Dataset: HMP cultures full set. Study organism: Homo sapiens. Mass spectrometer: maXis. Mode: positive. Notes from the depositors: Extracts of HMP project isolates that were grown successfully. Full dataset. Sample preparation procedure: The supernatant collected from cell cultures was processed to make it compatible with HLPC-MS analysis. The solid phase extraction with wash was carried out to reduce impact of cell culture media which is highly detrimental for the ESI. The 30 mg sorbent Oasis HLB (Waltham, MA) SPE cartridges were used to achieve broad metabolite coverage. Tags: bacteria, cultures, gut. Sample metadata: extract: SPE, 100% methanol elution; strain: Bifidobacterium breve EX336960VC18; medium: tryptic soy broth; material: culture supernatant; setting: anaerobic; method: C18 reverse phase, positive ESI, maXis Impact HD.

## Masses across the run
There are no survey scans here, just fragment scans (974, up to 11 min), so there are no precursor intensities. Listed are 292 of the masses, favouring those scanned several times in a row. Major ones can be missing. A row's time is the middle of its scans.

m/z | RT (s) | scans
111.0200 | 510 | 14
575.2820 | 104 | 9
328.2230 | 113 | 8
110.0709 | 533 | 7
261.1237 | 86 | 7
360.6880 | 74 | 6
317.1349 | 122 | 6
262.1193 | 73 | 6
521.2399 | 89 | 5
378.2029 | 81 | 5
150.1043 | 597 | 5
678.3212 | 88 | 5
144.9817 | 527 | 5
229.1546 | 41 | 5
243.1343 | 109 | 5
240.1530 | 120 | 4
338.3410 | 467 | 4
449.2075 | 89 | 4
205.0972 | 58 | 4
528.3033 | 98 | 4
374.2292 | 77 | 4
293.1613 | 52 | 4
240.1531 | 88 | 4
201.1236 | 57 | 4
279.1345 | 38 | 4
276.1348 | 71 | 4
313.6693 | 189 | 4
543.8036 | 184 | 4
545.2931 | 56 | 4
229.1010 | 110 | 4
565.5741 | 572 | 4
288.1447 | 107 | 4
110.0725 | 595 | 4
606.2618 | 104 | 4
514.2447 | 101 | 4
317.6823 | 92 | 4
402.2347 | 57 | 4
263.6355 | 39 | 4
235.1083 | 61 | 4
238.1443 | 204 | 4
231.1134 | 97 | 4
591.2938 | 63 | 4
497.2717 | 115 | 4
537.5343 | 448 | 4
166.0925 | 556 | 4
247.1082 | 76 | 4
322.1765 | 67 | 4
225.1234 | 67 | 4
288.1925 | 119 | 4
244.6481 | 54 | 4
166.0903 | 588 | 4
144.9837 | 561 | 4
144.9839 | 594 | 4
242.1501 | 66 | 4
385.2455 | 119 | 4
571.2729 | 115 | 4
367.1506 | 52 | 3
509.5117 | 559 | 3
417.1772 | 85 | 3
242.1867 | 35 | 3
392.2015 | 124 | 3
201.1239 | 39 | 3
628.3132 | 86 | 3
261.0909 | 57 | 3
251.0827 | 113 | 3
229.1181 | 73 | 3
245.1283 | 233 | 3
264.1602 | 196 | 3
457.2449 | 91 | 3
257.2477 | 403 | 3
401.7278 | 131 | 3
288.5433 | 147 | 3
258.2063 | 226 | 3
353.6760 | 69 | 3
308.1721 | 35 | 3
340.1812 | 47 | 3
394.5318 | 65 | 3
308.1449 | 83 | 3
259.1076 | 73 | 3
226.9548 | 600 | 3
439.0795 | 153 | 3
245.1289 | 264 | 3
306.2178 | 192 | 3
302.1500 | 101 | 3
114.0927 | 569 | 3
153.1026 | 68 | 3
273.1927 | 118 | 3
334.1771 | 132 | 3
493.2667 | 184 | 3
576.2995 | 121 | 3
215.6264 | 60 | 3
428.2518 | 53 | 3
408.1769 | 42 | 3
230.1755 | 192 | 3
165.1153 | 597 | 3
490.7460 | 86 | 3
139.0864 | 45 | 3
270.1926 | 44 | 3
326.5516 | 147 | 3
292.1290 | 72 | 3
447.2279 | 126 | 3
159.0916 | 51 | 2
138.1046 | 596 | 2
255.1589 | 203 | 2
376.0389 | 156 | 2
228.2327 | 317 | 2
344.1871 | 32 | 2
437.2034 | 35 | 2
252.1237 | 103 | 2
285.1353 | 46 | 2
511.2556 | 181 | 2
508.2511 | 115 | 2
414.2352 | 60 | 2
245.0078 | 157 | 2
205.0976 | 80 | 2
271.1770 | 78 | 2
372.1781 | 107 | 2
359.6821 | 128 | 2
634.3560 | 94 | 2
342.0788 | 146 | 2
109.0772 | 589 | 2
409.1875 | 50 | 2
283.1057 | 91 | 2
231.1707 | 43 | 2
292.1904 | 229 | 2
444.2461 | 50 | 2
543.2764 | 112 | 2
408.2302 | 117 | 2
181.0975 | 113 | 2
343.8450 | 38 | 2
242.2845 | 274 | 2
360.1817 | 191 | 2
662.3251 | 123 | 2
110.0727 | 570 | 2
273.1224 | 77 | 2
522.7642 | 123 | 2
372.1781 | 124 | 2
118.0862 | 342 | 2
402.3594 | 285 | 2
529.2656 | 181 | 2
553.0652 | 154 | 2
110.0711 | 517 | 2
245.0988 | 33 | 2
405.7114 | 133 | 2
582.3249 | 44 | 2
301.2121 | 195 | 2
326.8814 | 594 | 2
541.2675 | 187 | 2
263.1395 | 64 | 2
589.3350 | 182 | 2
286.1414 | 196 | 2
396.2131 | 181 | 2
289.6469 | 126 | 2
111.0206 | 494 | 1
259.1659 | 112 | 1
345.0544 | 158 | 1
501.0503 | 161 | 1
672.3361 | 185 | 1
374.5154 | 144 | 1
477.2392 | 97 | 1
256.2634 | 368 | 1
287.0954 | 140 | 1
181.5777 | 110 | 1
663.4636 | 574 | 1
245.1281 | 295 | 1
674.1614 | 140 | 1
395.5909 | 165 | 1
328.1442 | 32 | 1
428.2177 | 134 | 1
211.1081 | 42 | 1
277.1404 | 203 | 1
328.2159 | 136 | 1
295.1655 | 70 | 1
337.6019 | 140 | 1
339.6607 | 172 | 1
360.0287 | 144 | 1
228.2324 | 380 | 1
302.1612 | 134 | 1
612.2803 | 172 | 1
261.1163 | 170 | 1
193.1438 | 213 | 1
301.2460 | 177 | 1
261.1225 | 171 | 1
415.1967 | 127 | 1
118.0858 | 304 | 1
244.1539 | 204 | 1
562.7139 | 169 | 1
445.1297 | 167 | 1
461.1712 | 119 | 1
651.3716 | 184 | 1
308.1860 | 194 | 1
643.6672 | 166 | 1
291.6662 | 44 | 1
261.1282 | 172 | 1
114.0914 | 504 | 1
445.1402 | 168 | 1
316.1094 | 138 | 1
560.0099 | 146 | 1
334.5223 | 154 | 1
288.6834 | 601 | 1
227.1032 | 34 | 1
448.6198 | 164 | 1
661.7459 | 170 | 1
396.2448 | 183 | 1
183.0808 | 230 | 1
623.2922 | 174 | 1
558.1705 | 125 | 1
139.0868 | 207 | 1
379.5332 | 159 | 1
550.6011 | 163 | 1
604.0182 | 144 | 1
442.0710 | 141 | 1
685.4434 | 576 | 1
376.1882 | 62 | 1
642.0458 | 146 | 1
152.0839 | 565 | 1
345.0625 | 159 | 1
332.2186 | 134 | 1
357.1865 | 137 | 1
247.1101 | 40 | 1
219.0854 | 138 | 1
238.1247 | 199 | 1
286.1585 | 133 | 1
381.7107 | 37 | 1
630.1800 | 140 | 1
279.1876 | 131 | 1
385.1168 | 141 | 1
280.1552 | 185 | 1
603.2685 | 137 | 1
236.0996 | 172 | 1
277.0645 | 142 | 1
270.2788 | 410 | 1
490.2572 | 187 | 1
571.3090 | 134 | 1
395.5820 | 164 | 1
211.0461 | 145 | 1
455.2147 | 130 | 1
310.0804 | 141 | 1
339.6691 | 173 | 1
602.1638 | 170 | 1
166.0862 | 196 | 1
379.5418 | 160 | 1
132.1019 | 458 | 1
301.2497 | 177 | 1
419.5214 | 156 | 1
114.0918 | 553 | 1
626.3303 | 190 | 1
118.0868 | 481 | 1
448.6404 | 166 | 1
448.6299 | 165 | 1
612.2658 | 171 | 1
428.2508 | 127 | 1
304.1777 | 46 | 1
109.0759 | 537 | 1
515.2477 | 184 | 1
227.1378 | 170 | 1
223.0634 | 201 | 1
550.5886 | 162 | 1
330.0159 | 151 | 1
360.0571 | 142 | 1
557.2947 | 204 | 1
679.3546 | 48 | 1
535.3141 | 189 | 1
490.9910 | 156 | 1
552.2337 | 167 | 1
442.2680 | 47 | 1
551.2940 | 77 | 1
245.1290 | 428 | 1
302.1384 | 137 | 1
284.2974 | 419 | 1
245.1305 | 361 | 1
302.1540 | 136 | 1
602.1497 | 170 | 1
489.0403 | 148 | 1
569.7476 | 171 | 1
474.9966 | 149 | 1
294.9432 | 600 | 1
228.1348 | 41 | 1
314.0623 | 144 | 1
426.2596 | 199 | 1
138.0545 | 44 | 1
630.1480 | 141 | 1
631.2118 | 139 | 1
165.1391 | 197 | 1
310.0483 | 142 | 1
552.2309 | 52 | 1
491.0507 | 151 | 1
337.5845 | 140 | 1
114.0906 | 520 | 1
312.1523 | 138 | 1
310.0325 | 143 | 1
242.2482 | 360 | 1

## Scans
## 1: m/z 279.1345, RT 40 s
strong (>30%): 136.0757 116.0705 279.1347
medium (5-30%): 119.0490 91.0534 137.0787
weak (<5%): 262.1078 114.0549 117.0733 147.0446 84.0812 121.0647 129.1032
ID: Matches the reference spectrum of tyrosyl-proline. Formula C14H18N2O4, ion [M+H]+, structure NC(Cc1ccc(O)cc1)C(=O)N1CCCC1C(=O)O.
Assigned peaks: m/z 84.0812 C5H10N+; m/z 91.0534 C7H7+ benzyl/tropylium; m/z 114.0549 C5H8NO2+; m/z 116.0705 C5H10NO2+; m/z 119.0490 C8H7O+; m/z 121.0647 C8H9O+; m/z 136.0757 C8H10NO+ tyrosine immonium; m/z 147.0446 C9H7O2+; m/z 262.1078 C14H16NO4+ (NH3 lost); m/z 279.1347 precursor

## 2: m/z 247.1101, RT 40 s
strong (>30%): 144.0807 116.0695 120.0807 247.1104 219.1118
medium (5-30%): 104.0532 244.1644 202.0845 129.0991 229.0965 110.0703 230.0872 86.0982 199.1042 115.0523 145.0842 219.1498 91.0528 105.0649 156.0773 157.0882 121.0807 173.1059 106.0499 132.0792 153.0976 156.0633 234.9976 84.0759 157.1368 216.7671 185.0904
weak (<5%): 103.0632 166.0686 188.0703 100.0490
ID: Tentatively Methionylproline, CSCCC(N)C(=O)N1CCCC1C(=O)O or a related isomer (C10H18N2O3S, [M+H]+). Confidence 0.62. Class: Carboxylic acids and derivatives. A better scan would help confirm this.
Assigned peaks: m/z 104.0532 C4H10NS+; m/z 105.0649 C3H9N2O2+; m/z 106.0499 C3H8NO3+; m/z 116.0695 C5H10NO2+; m/z 120.0807 C8H10N+; m/z 144.0807 C10H10N+; m/z 166.0686 C9H12NS+; m/z 247.1104 precursor

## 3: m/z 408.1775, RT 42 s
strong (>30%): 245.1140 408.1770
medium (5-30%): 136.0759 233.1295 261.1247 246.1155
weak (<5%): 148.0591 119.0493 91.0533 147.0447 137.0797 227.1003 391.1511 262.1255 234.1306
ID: [M+H]+ of C19H25N3O7; probably Tyr-Pro-Glu, NC(Cc1ccc(O)cc1)C(=O)N1CCCC1C(=O)NC(CCC(=O)O)C(=O)O or a near isomer. Confidence 0.77. Class: Polypeptides.
Assigned peaks: m/z 136.0759 C8H10NO+; m/z 148.0591 C5H10NO4+; m/z 233.1295 C13H17N2O2+; m/z 245.1140 C10H17N2O5+; m/z 261.1247 C14H17N2O3+; m/z 408.1770 precursor

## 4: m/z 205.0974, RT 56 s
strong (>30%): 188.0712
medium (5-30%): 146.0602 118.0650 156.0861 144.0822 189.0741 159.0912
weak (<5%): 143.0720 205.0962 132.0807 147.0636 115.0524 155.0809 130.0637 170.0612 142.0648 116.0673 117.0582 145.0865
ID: Neutral formula C11H12N2O2 ([M+H]+); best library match Tryptophan, SMILES c1cccc2c(CC(N)C(=O)O)c[nH]c12. Alternative with the same formula: O=C(O)CNCc1c[nH]c2ccccc12. Class: Organoheterocyclic compounds / Indoles and derivatives.
Assigned peaks: m/z 118.0650 C8H8N+ (C3H5NO2 lost); m/z 132.0807 C9H10N+ (C2H3NO2 lost); m/z 142.0648 C10H8N+ (CH5NO2 lost); m/z 146.0602 C9H8NO+ (C2H5NO lost); m/z 159.0912 C10H11N2+ (CH2O2 lost); m/z 170.0612 C11H8NO+ (H2O + NH3 lost); m/z 188.0712 C11H10NO2+ (NH3 lost); m/z 205.0962 precursor

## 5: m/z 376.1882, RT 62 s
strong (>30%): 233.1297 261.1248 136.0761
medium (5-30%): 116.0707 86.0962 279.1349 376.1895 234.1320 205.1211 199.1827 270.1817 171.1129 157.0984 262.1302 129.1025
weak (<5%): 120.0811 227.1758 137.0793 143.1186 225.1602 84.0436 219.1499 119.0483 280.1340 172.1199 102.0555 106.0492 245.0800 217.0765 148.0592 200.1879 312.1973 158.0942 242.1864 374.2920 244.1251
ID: [M+H]+ of C19H25N3O5; probably Pro-Tyr-Pro, O=C(NC(Cc1ccc(O)cc1)C(=O)N1CCCC1C(=O)O)C1CCCN1 or a near isomer. Confidence 0.72.
Assigned peaks: m/z 86.0962 C5H12N+; m/z 116.0707 C5H10NO2+; m/z 120.0811 C8H10N+; m/z 129.1025 C6H13N2O+; m/z 136.0761 C8H10NO+; m/z 171.1129 C8H15N2O2+; m/z 233.1297 C13H17N2O2+; m/z 261.1248 C14H17N2O3+; m/z 279.1349 C14H19N2O4+ (C5H7NO lost); m/z 376.1895 precursor

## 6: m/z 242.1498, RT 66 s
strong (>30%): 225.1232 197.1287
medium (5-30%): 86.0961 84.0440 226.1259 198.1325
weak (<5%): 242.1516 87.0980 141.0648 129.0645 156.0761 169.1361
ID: Tentatively CC(C)CC1NC(=O)C(CCC(N)=O)NC1=O or a related isomer (C11H19N3O3, [M+H]+). Confidence 0.63.
Assigned peaks: m/z 84.0440 C4H6NO+; m/z 86.0961 C5H12N+; m/z 197.1287 C10H17N2O2+ (CH3NO lost); m/z 225.1232 C11H17N2O3+ (NH3 lost); m/z 242.1516 precursor

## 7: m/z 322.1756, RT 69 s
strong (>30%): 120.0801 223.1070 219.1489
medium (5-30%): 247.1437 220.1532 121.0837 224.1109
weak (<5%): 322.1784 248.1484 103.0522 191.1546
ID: [M+H]+ of C16H23N3O4; probably Val-Phe-Gly, CC(C)C(N)C(=O)NC(Cc1ccccc1)C(=O)NCC(=O)O or a near isomer. Confidence 0.79. Class: Polypeptides.
Assigned peaks: m/z 120.0801 C8H10N+; m/z 219.1489 C13H19N2O+; m/z 223.1070 C11H15N2O3+ (C5H9NO lost); m/z 247.1437 C14H19N2O2+ (C2H5NO2 lost); m/z 322.1784 precursor

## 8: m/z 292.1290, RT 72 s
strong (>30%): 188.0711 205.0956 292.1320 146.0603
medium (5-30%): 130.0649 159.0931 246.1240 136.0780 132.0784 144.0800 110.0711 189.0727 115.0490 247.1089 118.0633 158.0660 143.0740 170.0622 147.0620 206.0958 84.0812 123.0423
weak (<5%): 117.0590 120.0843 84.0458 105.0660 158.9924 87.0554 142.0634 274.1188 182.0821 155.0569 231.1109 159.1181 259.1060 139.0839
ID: [M+H]+ of C14H17N3O4; probably NC(CO)C(=O)NC(Cc1c[nH]c2ccccc12)C(=O)O or a near isomer. Confidence 0.73.
Assigned peaks: m/z 84.0812 C5H10N+; m/z 87.0554 C3H7N2O+; m/z 105.0660 C3H9N2O2+; m/z 110.0711 C5H8N3+; m/z 115.0490 C4H7N2O2+; m/z 130.0649 C9H8N+; m/z 144.0800 C10H10N+; m/z 146.0603 C9H8NO+; m/z 188.0711 C11H10NO2+; m/z 205.0956 C11H13N2O2+ (C3H5NO2 lost); m/z 246.1240 C13H16N3O2+ (CH2O2 lost); m/z 247.1089 C13H15N2O3+ (CH3NO lost); m/z 292.1320 precursor

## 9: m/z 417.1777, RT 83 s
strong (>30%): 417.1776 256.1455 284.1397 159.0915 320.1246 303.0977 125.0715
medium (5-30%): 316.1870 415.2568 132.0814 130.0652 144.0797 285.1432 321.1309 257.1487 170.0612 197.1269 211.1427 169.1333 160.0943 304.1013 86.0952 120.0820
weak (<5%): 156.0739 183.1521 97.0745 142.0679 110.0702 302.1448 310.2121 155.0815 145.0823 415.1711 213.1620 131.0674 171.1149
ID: [M+H]+ of C20H24N4O6; probably O=C(O)CC(NC(=O)C(Cc1c[nH]c2ccccc12)NC(=O)C1CCCN1)C(=O)O or a near isomer. Confidence 0.78.
Assigned peaks: m/z 86.0952 C5H12N+; m/z 125.0715 C6H9N2O+; m/z 130.0652 C9H8N+; m/z 132.0814 C9H10N+; m/z 144.0797 C10H10N+; m/z 159.0915 C10H11N2+; m/z 169.1333 C9H17N2O+; m/z 170.0612 C11H8NO+; m/z 197.1269 C10H17N2O2+; m/z 211.1427 C11H19N2O2+; m/z 284.1397 C16H18N3O2+; m/z 303.0977 C15H15N2O5+; m/z 316.1870 C17H24N4O2+•; m/z 320.1246 C15H18N3O5+ (C5H7NO lost)

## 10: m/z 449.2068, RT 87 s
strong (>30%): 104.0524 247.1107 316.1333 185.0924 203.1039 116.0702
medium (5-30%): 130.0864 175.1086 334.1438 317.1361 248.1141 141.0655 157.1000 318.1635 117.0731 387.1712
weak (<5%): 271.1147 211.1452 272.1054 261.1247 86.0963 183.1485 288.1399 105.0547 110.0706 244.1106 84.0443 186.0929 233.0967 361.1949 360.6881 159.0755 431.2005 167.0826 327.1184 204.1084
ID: [M+H]+ of C18H32N4O7S; probably CSCCC(NC(=O)C(NC(=O)C(N)C(C)O)C(C)O)C(=O)N1CCCC1C(=O)O or a near isomer. Confidence 0.78.
Assigned peaks: m/z 86.0963 C5H12N+; m/z 104.0524 C4H10NS+; m/z 110.0706 C5H8N3+; m/z 116.0702 C5H10NO2+; m/z 130.0864 C6H12NO2+; m/z 141.0655 C6H9N2O2+; m/z 157.1000 C12H13+; m/z 175.1086 C7H15N2O3+; m/z 183.1485 C10H19N2O+; m/z 185.0924 C8H13N2O3+; m/z 203.1039 C8H15N2O4+; m/z 211.1452 C11H19N2O2+; m/z 247.1107 C10H19N2O3S+; m/z 261.1247 C11H21N2O3S+; m/z 272.1054 C11H18N3O3S+; m/z 316.1333 C13H22N3O4S+; m/z 334.1438 C13H24N3O5S+; m/z 387.1712 C16H27N4O5S+ (C2H6O2 lost)

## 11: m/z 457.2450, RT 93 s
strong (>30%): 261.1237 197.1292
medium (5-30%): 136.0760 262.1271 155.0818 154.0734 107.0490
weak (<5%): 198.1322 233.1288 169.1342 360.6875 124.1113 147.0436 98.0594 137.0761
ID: Tentatively Mabetailiamide, CC(C)C1NC(=O)C2CCCN2C(=O)C(Cc2ccc(O)cc2)NC(=O)C2CCCN2C1=O or a related isomer (C24H32N4O5, [M+H]+). Confidence 0.60. Class: Carboxylic acids and derivatives.
Assigned peaks: m/z 107.0490 C7H7O+; m/z 136.0760 C8H10NO+; m/z 155.0818 C7H11N2O2+; m/z 197.1292 C10H17N2O2+; m/z 261.1237 C14H17N2O3+

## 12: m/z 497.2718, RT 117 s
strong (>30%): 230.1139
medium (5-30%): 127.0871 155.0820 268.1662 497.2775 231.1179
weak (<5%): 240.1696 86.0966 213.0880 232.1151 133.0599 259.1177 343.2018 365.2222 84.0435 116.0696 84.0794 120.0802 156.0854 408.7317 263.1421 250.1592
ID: Tentatively CCC(C)C(NC(=O)C1CCCN1C(=O)CN)C(=O)N1CCCC1C(=O)NC(CC(N)=O)C(=O)O or a related isomer (C22H36N6O7, [M+H]+). Confidence 0.52.
Assigned peaks: m/z 86.0966 C5H12N+; m/z 127.0871 C6H11N2O+; m/z 155.0820 C7H11N2O2+; m/z 230.1139 C9H16N3O4+; m/z 240.1696 C12H22N3O2+; m/z 268.1662 C13H22N3O3+

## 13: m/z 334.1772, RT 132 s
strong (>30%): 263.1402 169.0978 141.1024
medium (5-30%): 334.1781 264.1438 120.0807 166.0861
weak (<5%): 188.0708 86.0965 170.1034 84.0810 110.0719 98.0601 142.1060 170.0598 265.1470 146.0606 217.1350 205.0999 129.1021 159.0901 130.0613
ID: [M+H]+ of C17H23N3O4; probably Ala-Pro-Phe, CC(N)C(=O)N1CCCC1C(=O)NC(Cc1ccccc1)C(=O)O or a near isomer. Confidence 0.75. Class: Polypeptides.
Assigned peaks: m/z 120.0807 C8H10N+; m/z 141.1024 C7H13N2O+; m/z 166.0861 C9H12NO2+; m/z 169.0978 C8H13N2O2+; m/z 188.0708 C11H10NO2+; m/z 263.1402 C14H19N2O3+ (C3H5NO lost); m/z 334.1781 precursor

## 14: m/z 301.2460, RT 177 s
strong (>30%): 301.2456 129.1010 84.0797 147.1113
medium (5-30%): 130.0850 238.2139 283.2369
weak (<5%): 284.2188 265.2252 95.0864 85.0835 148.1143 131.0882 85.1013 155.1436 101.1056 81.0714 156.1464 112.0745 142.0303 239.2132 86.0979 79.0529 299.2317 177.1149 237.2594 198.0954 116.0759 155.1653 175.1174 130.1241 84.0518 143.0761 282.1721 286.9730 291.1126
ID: Level 2: C10:0 N-Acyl Lysine | C16H32N2O3 | [M+H]+ | CCCCCCCCCC(=O)NCCCCC(N)C(=O)O The spectrum does not separate it from Lys-C10:0 (CCCCCCCCCC(=O)NC(CCCCN)C(=O)O).
Assigned peaks: m/z 84.0797 C5H10N+; m/z 85.1013 C6H13+; m/z 95.0864 C7H11+; m/z 129.1010 C6H13N2O+; m/z 130.0850 C6H12NO2+; m/z 155.1436 C10H19O+; m/z 265.2252 C16H29N2O+ (2 H2O lost); m/z 283.2369 C16H31N2O2+ (H2O lost); m/z 301.2456 precursor

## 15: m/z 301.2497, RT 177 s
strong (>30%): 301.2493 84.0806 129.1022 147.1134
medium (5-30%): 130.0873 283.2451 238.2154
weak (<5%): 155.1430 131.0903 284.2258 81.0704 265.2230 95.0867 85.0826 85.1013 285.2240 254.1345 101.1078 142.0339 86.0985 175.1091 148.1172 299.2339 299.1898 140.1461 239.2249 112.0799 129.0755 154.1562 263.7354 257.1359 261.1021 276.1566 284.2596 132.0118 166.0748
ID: Level 2: Lys-C10:0 | C16H32N2O3 | [M+H]+ | CCCCCCCCCC(=O)NC(CCCCN)C(=O)O The isomer C10:0 N-Acyl Lysine (CCCCCCCCCC(=O)NCCCCC(N)C(=O)O) fits about as well.
Assigned peaks: m/z 81.0704 C6H9+; m/z 84.0806 C5H10N+; m/z 85.1013 C6H13+; m/z 101.1078 C5H13N2+; m/z 129.1022 C6H13N2O+; m/z 130.0873 C6H12NO2+; m/z 147.1134 C6H15N2O2+; m/z 155.1430 C10H19O+; m/z 238.2154 C15H28NO+ (CH5NO2 lost); m/z 301.2493 precursor

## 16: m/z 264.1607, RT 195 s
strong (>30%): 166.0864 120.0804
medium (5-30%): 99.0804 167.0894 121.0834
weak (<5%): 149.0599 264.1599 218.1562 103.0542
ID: Phe-C6:0, C15H21NO3, [M+H]+, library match (level 2). SMILES CCCCCC(=O)NC(Cc1ccccc1)C(=O)O.
Assigned peaks: m/z 99.0804 C6H11O+; m/z 103.0542 C8H7+; m/z 120.0804 C8H10N+ phenylalanine immonium; m/z 149.0599 C9H9O2+; m/z 166.0864 C9H12NO2+ (C6H10O lost); m/z 264.1599 precursor

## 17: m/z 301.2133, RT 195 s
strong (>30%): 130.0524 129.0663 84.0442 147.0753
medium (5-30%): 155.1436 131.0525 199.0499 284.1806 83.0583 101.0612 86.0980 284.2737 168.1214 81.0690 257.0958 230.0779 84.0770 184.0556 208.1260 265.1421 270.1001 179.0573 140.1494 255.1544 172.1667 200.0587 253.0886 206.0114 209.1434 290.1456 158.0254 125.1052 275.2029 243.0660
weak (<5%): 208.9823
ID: [M+H]+ of C15H28N2O4; probably Gln-C10:0, CCCCCCCCCC(=O)NC(CCC(N)=O)C(=O)O or a near isomer. Confidence 0.75. Class: Carboxylic acids and derivatives.
Assigned peaks: m/z 81.0690 C6H9+; m/z 84.0442 C4H6NO+; m/z 129.0663 C5H9N2O2+; m/z 130.0524 C8H6N2+•; m/z 147.0753 C5H11N2O3+; m/z 155.1436 C10H19O+
Possible structures for C15H28N2O4 [M+H]+ (probability): Gln-C10:0, CCCCCCCCCC(=O)NC(CCC(N)=O)C(=O)O (21%); something else (79%)

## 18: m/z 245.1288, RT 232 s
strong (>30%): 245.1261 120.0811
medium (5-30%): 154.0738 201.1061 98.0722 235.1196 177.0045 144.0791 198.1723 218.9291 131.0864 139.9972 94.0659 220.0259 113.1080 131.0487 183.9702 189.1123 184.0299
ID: Tentatively cyclo(L-Phe-D-Pro), O=C1NC(Cc2ccccc2)C(=O)N2CCCC12 or a related isomer (C14H16N2O2, [M+H]+). Confidence 0.63.
Assigned peaks: m/z 94.0659 C6H8N+; m/z 113.1080 C6H13N2+; m/z 120.0811 C8H10N+; m/z 131.0487 C9H7O+; m/z 131.0864 C10H11+; m/z 154.0738 C7H10N2O2+•; m/z 245.1261 precursor
Possible structures for C14H16N2O2 [M+H]+ (probability): cyclo(L-Phe-D-Pro), O=C1NC(Cc2ccccc2)C(=O)N2CCCC12 (43%); something else (57%)

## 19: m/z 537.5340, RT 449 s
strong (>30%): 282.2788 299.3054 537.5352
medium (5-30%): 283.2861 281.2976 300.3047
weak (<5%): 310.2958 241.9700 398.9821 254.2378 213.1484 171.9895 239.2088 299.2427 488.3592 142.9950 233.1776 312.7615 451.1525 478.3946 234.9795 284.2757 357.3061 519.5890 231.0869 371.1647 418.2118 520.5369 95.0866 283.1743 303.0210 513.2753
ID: Tentatively N-[2-(hexadecanoylamino)ethyl]hexadecanamide, CCCCCCCCCCCCCCCC(=O)NCCNC(=O)CCCCCCCCCCCCCCC or a related isomer (C34H68N2O2, [M+H]+). Confidence 0.67.
Assigned peaks: m/z 282.2788 C18H36NO+; m/z 299.3054 C18H39N2O+; m/z 537.5352 precursor

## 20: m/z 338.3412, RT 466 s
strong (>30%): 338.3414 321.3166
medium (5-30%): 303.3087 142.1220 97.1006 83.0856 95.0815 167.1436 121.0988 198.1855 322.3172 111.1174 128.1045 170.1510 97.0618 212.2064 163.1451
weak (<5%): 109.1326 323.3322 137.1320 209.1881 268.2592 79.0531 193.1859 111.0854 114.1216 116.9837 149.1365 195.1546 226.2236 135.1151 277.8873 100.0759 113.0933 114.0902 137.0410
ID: Probably FA 22:1 amide, C22H43NO, as [M+H]+.

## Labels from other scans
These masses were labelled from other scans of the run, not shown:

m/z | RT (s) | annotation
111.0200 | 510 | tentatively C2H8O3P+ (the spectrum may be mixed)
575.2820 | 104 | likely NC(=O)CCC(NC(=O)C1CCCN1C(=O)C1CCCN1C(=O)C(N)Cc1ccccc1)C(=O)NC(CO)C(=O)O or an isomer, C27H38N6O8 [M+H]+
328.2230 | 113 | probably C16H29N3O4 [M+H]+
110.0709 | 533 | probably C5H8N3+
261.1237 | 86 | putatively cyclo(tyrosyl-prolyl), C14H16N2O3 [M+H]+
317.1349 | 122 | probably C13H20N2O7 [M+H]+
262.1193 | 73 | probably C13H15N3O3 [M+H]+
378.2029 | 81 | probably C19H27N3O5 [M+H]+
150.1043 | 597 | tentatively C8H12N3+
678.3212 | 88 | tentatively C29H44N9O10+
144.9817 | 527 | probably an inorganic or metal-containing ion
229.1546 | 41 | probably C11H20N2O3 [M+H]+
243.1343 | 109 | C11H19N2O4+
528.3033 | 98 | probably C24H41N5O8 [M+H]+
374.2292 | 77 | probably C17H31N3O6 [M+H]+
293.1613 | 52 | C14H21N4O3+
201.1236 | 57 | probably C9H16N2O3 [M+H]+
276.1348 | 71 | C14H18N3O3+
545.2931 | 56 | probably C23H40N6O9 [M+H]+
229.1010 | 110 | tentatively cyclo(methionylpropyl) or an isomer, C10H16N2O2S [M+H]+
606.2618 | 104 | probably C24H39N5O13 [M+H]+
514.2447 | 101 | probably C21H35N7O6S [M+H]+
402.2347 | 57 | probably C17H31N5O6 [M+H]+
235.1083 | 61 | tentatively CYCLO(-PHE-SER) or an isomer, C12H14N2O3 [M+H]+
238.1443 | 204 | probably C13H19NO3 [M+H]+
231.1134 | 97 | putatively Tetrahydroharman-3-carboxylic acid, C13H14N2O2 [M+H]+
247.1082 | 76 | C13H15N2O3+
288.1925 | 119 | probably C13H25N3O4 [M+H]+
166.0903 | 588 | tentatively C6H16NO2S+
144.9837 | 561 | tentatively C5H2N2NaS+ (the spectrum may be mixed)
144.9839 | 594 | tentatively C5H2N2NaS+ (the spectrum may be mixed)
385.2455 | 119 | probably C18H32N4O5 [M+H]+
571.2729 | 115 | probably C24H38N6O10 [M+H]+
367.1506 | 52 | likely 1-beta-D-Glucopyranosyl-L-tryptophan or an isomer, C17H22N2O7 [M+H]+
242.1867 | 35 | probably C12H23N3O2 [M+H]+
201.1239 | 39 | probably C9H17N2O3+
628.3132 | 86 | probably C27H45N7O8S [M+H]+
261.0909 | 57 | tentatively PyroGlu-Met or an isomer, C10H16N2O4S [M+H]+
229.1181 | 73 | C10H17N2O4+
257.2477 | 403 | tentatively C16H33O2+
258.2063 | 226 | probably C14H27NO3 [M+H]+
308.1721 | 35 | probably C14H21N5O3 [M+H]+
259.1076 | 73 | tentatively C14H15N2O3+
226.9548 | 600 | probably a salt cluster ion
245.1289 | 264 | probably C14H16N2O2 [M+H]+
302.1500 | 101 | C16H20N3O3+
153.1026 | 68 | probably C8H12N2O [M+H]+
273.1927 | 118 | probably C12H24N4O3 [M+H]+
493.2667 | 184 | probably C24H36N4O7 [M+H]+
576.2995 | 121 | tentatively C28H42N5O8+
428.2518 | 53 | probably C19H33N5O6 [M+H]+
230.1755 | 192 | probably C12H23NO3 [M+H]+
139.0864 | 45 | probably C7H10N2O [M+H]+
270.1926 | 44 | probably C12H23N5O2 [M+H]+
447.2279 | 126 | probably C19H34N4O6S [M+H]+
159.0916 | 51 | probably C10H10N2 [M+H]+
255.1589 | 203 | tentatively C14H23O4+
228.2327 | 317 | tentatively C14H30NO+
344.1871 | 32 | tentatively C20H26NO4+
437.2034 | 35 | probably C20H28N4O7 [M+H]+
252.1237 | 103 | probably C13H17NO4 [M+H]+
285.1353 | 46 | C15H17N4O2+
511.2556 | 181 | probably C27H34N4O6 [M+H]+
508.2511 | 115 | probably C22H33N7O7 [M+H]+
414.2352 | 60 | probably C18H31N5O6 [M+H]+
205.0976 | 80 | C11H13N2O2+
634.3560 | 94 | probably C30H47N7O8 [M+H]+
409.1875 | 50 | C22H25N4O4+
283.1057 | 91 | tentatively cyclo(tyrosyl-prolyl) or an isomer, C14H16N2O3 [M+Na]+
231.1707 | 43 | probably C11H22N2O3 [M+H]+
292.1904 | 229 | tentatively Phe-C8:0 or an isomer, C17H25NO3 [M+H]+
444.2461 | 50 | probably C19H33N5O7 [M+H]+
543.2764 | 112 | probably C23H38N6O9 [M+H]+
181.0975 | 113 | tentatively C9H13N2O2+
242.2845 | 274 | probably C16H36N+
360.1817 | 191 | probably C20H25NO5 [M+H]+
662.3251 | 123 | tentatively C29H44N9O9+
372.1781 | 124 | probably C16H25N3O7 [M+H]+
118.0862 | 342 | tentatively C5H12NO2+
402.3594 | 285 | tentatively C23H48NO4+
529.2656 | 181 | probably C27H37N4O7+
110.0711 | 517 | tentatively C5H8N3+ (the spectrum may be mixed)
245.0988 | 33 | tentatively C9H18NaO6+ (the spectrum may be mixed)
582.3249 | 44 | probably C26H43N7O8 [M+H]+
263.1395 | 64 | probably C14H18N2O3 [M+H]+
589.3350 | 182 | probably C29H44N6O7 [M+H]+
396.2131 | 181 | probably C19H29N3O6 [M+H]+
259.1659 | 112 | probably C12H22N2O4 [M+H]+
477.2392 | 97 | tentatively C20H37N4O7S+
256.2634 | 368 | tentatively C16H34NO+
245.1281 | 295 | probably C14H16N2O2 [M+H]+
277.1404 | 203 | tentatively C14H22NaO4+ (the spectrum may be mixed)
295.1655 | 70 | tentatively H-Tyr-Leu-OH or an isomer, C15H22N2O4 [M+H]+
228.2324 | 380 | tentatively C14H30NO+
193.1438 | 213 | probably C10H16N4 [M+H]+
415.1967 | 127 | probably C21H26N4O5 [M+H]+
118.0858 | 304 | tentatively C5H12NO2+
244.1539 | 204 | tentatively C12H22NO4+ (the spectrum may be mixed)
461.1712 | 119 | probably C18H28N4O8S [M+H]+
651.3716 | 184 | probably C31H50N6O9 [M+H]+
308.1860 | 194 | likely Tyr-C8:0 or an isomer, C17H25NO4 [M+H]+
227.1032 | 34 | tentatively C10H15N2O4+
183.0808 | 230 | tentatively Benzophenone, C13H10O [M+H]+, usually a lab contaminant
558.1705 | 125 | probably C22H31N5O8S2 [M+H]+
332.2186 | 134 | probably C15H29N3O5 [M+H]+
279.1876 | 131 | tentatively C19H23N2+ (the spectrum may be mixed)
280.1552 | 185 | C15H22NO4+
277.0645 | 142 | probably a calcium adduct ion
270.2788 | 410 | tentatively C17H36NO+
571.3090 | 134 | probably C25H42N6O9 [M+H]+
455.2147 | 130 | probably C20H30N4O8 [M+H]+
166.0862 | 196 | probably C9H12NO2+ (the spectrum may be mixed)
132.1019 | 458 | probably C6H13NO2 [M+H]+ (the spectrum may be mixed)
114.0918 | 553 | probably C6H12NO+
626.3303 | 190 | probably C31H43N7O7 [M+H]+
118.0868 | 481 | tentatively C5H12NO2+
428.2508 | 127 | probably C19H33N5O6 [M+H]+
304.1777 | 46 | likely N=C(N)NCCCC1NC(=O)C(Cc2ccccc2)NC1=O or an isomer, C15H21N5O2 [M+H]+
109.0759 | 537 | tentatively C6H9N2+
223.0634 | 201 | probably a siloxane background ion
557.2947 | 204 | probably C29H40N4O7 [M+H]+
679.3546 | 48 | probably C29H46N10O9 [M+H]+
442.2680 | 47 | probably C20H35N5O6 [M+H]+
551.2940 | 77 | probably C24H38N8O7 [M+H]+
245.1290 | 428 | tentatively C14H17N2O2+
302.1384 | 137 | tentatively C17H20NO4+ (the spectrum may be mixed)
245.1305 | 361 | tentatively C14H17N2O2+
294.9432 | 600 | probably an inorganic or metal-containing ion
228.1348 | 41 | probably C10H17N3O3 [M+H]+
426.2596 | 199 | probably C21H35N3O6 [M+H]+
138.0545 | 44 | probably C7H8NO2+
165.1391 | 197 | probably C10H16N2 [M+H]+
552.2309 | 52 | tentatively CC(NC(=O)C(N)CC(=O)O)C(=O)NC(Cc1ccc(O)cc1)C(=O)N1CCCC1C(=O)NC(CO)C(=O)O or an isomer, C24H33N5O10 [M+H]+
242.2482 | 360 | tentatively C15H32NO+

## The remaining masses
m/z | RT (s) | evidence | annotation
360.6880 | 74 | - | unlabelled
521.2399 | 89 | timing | probably [2M+H]+ of the molecule that gives 261.1237 (putatively cyclo(tyrosyl-prolyl))
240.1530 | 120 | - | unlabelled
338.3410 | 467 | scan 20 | likely FA 22:1 amide, C22H43NO [M+H]+, usually a lab contaminant
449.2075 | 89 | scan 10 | likely CSCCC(NC(=O)C(NC(=O)C(N)C(C)O)C(C)O)C(=O)N1CCCC1C(=O)O or an isomer, C18H32N4O7S [M+H]+
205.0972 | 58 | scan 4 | putatively Tryptophan or an isomer, C11H12N2O2 [M+H]+
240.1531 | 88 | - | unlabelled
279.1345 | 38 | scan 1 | putatively tyrosyl-proline, C14H18N2O4 [M+H]+
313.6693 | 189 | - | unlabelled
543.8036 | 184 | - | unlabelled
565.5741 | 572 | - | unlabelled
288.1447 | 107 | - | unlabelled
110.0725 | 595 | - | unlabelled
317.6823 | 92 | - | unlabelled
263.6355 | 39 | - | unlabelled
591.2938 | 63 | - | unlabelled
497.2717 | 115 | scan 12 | tentatively CCC(C)C(NC(=O)C1CCCN1C(=O)CN)C(=O)N1CCCC1C(=O)NC(CC(N)=O)C(=O)O or an isomer, C22H36N6O7 [M+H]+
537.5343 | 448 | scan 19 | tentatively N-[2-(hexadecanoylamino)ethyl]hexadecanamide or an isomer, C34H68N2O2 [M+H]+, usually a lab contaminant
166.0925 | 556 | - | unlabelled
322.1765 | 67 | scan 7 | likely Val-Phe-Gly or an isomer, C16H23N3O4 [M+H]+
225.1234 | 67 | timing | probably [M+H-NH3]+ of the molecule that gives 242.1501 (tentatively CC(C)CC1NC(=O)C(CCC(N)=O)NC1=O or an isomer)
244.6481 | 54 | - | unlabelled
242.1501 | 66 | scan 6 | tentatively CC(C)CC1NC(=O)C(CCC(N)=O)NC1=O or an isomer, C11H19N3O3 [M+H]+
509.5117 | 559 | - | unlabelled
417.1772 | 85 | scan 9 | likely O=C(O)CC(NC(=O)C(Cc1c[nH]c2ccccc12)NC(=O)C1CCCN1)C(=O)O or an isomer, C20H24N4O6 [M+H]+
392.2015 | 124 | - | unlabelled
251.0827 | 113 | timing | probably [M+Na]+ of the molecule that gives 229.1010 (tentatively cyclo(methionylpropyl) or an isomer)
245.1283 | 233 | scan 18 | tentatively cyclo(L-Phe-D-Pro) or an isomer, C14H16N2O2 [M+H]+
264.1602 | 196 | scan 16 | putatively Phe-C6:0, C15H21NO3 [M+H]+
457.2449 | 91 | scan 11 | tentatively Mabetailiamide or an isomer, C24H32N4O5 [M+H]+
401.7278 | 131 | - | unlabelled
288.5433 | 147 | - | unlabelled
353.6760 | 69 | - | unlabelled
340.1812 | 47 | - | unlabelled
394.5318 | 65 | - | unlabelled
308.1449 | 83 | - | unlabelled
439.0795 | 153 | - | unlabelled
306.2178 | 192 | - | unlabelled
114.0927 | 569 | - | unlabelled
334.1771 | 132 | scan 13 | likely Ala-Pro-Phe or an isomer, C17H23N3O4 [M+H]+
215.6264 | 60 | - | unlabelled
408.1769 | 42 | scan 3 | likely Tyr-Pro-Glu or an isomer, C19H25N3O7 [M+H]+
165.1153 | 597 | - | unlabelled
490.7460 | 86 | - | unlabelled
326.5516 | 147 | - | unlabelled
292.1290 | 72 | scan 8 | likely NC(CO)C(=O)NC(Cc1c[nH]c2ccccc12)C(=O)O or an isomer, C14H17N3O4 [M+H]+
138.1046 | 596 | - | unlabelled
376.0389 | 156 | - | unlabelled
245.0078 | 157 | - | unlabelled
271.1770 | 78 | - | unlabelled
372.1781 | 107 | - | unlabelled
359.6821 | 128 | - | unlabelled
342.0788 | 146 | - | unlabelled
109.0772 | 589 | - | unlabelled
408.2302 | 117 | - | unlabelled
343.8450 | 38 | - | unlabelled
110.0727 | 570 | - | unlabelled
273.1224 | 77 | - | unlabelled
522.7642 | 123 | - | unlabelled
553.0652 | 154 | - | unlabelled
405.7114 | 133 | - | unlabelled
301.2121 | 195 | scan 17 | likely Gln-C10:0 or an isomer, C15H28N2O4 [M+H]+
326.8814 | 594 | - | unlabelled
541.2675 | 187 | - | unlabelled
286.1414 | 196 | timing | probably [M+Na]+ of the molecule that gives 264.1602 (putatively Phe-C6:0)
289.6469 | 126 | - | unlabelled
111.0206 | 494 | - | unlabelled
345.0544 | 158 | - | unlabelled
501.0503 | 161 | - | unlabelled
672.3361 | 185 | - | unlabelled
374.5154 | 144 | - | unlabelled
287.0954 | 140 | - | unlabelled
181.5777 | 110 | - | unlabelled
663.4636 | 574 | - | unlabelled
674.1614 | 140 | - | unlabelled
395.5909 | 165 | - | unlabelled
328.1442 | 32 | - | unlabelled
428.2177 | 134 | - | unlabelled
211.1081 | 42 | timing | probably [M+H-NH3]+ of the molecule that gives 228.1348 (C10H17N3O3)
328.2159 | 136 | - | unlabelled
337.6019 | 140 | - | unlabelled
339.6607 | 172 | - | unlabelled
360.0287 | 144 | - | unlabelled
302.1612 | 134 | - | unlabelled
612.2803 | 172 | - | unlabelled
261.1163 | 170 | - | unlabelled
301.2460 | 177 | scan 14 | putatively C10:0 N-Acyl Lysine or an isomer, C16H32N2O3 [M+H]+
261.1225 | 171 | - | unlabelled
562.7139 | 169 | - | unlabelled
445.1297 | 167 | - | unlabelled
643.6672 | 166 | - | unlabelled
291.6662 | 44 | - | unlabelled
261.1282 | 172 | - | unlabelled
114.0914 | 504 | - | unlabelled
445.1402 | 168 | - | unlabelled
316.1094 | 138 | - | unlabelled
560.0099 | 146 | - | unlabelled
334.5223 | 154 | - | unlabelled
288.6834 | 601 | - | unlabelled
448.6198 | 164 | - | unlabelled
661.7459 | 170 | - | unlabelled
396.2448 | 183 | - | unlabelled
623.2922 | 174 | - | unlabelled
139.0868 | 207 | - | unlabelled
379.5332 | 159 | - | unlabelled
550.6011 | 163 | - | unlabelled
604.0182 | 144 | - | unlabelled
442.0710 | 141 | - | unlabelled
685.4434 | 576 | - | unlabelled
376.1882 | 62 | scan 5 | likely Pro-Tyr-Pro or an isomer, C19H25N3O5 [M+H]+
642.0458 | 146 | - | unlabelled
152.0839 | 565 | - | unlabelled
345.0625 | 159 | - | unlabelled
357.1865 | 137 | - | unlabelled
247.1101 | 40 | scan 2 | tentatively Methionylproline or an isomer, C10H18N2O3S [M+H]+
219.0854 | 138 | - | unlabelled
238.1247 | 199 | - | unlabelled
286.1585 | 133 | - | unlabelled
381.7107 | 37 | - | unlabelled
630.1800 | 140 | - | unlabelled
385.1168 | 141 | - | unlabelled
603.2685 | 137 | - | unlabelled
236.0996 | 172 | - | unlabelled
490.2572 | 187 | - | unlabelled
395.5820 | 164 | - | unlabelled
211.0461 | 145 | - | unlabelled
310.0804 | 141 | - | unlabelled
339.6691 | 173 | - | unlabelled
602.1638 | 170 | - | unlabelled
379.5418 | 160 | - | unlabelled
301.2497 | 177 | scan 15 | putatively Lys-C10:0 or an isomer, C16H32N2O3 [M+H]+
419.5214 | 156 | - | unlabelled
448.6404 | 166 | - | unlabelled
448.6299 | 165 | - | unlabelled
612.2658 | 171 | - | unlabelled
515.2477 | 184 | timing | probably [M+Na]+ of the molecule that gives 493.2667 (C24H36N4O7)
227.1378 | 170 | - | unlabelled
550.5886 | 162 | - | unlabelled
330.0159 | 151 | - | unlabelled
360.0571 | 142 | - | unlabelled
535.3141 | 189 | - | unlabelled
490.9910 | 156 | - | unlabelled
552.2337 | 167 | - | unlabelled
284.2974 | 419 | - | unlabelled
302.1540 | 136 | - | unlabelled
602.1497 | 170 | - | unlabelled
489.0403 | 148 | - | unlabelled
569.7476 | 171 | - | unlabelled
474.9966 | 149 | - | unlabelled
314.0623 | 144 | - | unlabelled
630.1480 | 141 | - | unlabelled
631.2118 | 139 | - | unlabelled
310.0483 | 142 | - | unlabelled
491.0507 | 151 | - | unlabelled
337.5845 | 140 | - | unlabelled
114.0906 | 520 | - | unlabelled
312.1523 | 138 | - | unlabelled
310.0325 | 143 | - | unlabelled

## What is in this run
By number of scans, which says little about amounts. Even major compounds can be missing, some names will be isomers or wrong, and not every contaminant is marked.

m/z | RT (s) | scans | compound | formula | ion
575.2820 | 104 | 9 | likely NC(=O)CCC(NC(=O)C1CCCN1C(=O)C1CCCN1C(=O)C(N)Cc1ccccc1)C(=O)NC(CO)C(=O)O or an isomer | C27H38N6O8 | [M+H]+
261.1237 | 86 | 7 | putatively cyclo(tyrosyl-prolyl) | C14H16N2O3 | [M+H]+
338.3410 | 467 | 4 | likely FA 22:1 amide, usually a lab contaminant | C22H43NO | [M+H]+
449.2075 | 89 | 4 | likely CSCCC(NC(=O)C(NC(=O)C(N)C(C)O)C(C)O)C(=O)N1CCCC1C(=O)O or an isomer | C18H32N4O7S | [M+H]+
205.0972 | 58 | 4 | putatively Tryptophan or an isomer | C11H12N2O2 | [M+H]+
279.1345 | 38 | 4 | putatively tyrosyl-proline | C14H18N2O4 | [M+H]+
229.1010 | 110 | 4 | tentatively cyclo(methionylpropyl) or an isomer | C10H16N2O2S | [M+H]+
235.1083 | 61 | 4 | tentatively CYCLO(-PHE-SER) or an isomer | C12H14N2O3 | [M+H]+
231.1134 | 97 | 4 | putatively Tetrahydroharman-3-carboxylic acid | C13H14N2O2 | [M+H]+
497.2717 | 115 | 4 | tentatively CCC(C)C(NC(=O)C1CCCN1C(=O)CN)C(=O)N1CCCC1C(=O)NC(CC(N)=O)C(=O)O or an isomer | C22H36N6O7 | [M+H]+
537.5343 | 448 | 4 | tentatively N-[2-(hexadecanoylamino)ethyl]hexadecanamide or an isomer, usually a lab contaminant | C34H68N2O2 | [M+H]+
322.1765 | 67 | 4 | likely Val-Phe-Gly or an isomer | C16H23N3O4 | [M+H]+
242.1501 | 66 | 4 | tentatively CC(C)CC1NC(=O)C(CCC(N)=O)NC1=O or an isomer | C11H19N3O3 | [M+H]+
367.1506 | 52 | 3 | likely 1-beta-D-Glucopyranosyl-L-tryptophan or an isomer | C17H22N2O7 | [M+H]+
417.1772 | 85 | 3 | likely O=C(O)CC(NC(=O)C(Cc1c[nH]c2ccccc12)NC(=O)C1CCCN1)C(=O)O or an isomer | C20H24N4O6 | [M+H]+
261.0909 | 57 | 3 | tentatively PyroGlu-Met or an isomer | C10H16N2O4S | [M+H]+
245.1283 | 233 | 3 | tentatively cyclo(L-Phe-D-Pro) or an isomer | C14H16N2O2 | [M+H]+
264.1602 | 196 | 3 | putatively Phe-C6:0 | C15H21NO3 | [M+H]+
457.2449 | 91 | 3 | tentatively Mabetailiamide or an isomer | C24H32N4O5 | [M+H]+
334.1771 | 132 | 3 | likely Ala-Pro-Phe or an isomer | C17H23N3O4 | [M+H]+
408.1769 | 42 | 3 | likely Tyr-Pro-Glu or an isomer | C19H25N3O7 | [M+H]+
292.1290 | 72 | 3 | likely NC(CO)C(=O)NC(Cc1c[nH]c2ccccc12)C(=O)O or an isomer | C14H17N3O4 | [M+H]+
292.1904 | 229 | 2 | tentatively Phe-C8:0 or an isomer | C17H25NO3 | [M+H]+
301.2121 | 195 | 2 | likely Gln-C10:0 or an isomer | C15H28N2O4 | [M+H]+
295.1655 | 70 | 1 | tentatively H-Tyr-Leu-OH or an isomer | C15H22N2O4 | [M+H]+
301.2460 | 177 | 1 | putatively C10:0 N-Acyl Lysine or an isomer | C16H32N2O3 | [M+H]+
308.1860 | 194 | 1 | likely Tyr-C8:0 or an isomer | C17H25NO4 | [M+H]+
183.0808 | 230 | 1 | tentatively Benzophenone, usually a lab contaminant | C13H10O | [M+H]+
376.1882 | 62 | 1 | likely Pro-Tyr-Pro or an isomer | C19H25N3O5 | [M+H]+
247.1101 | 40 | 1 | tentatively Methionylproline or an isomer | C10H18N2O3S | [M+H]+
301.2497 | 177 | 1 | putatively Lys-C10:0 or an isomer | C16H32N2O3 | [M+H]+
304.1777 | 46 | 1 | likely N=C(N)NCCCC1NC(=O)C(Cc2ccccc2)NC1=O or an isomer | C15H21N5O2 | [M+H]+
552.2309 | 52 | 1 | tentatively CC(NC(=O)C(N)CC(=O)O)C(=O)NC(Cc1ccc(O)cc1)C(=O)N1CCCC1C(=O)NC(CO)C(=O)O or an isomer | C24H33N5O10 | [M+H]+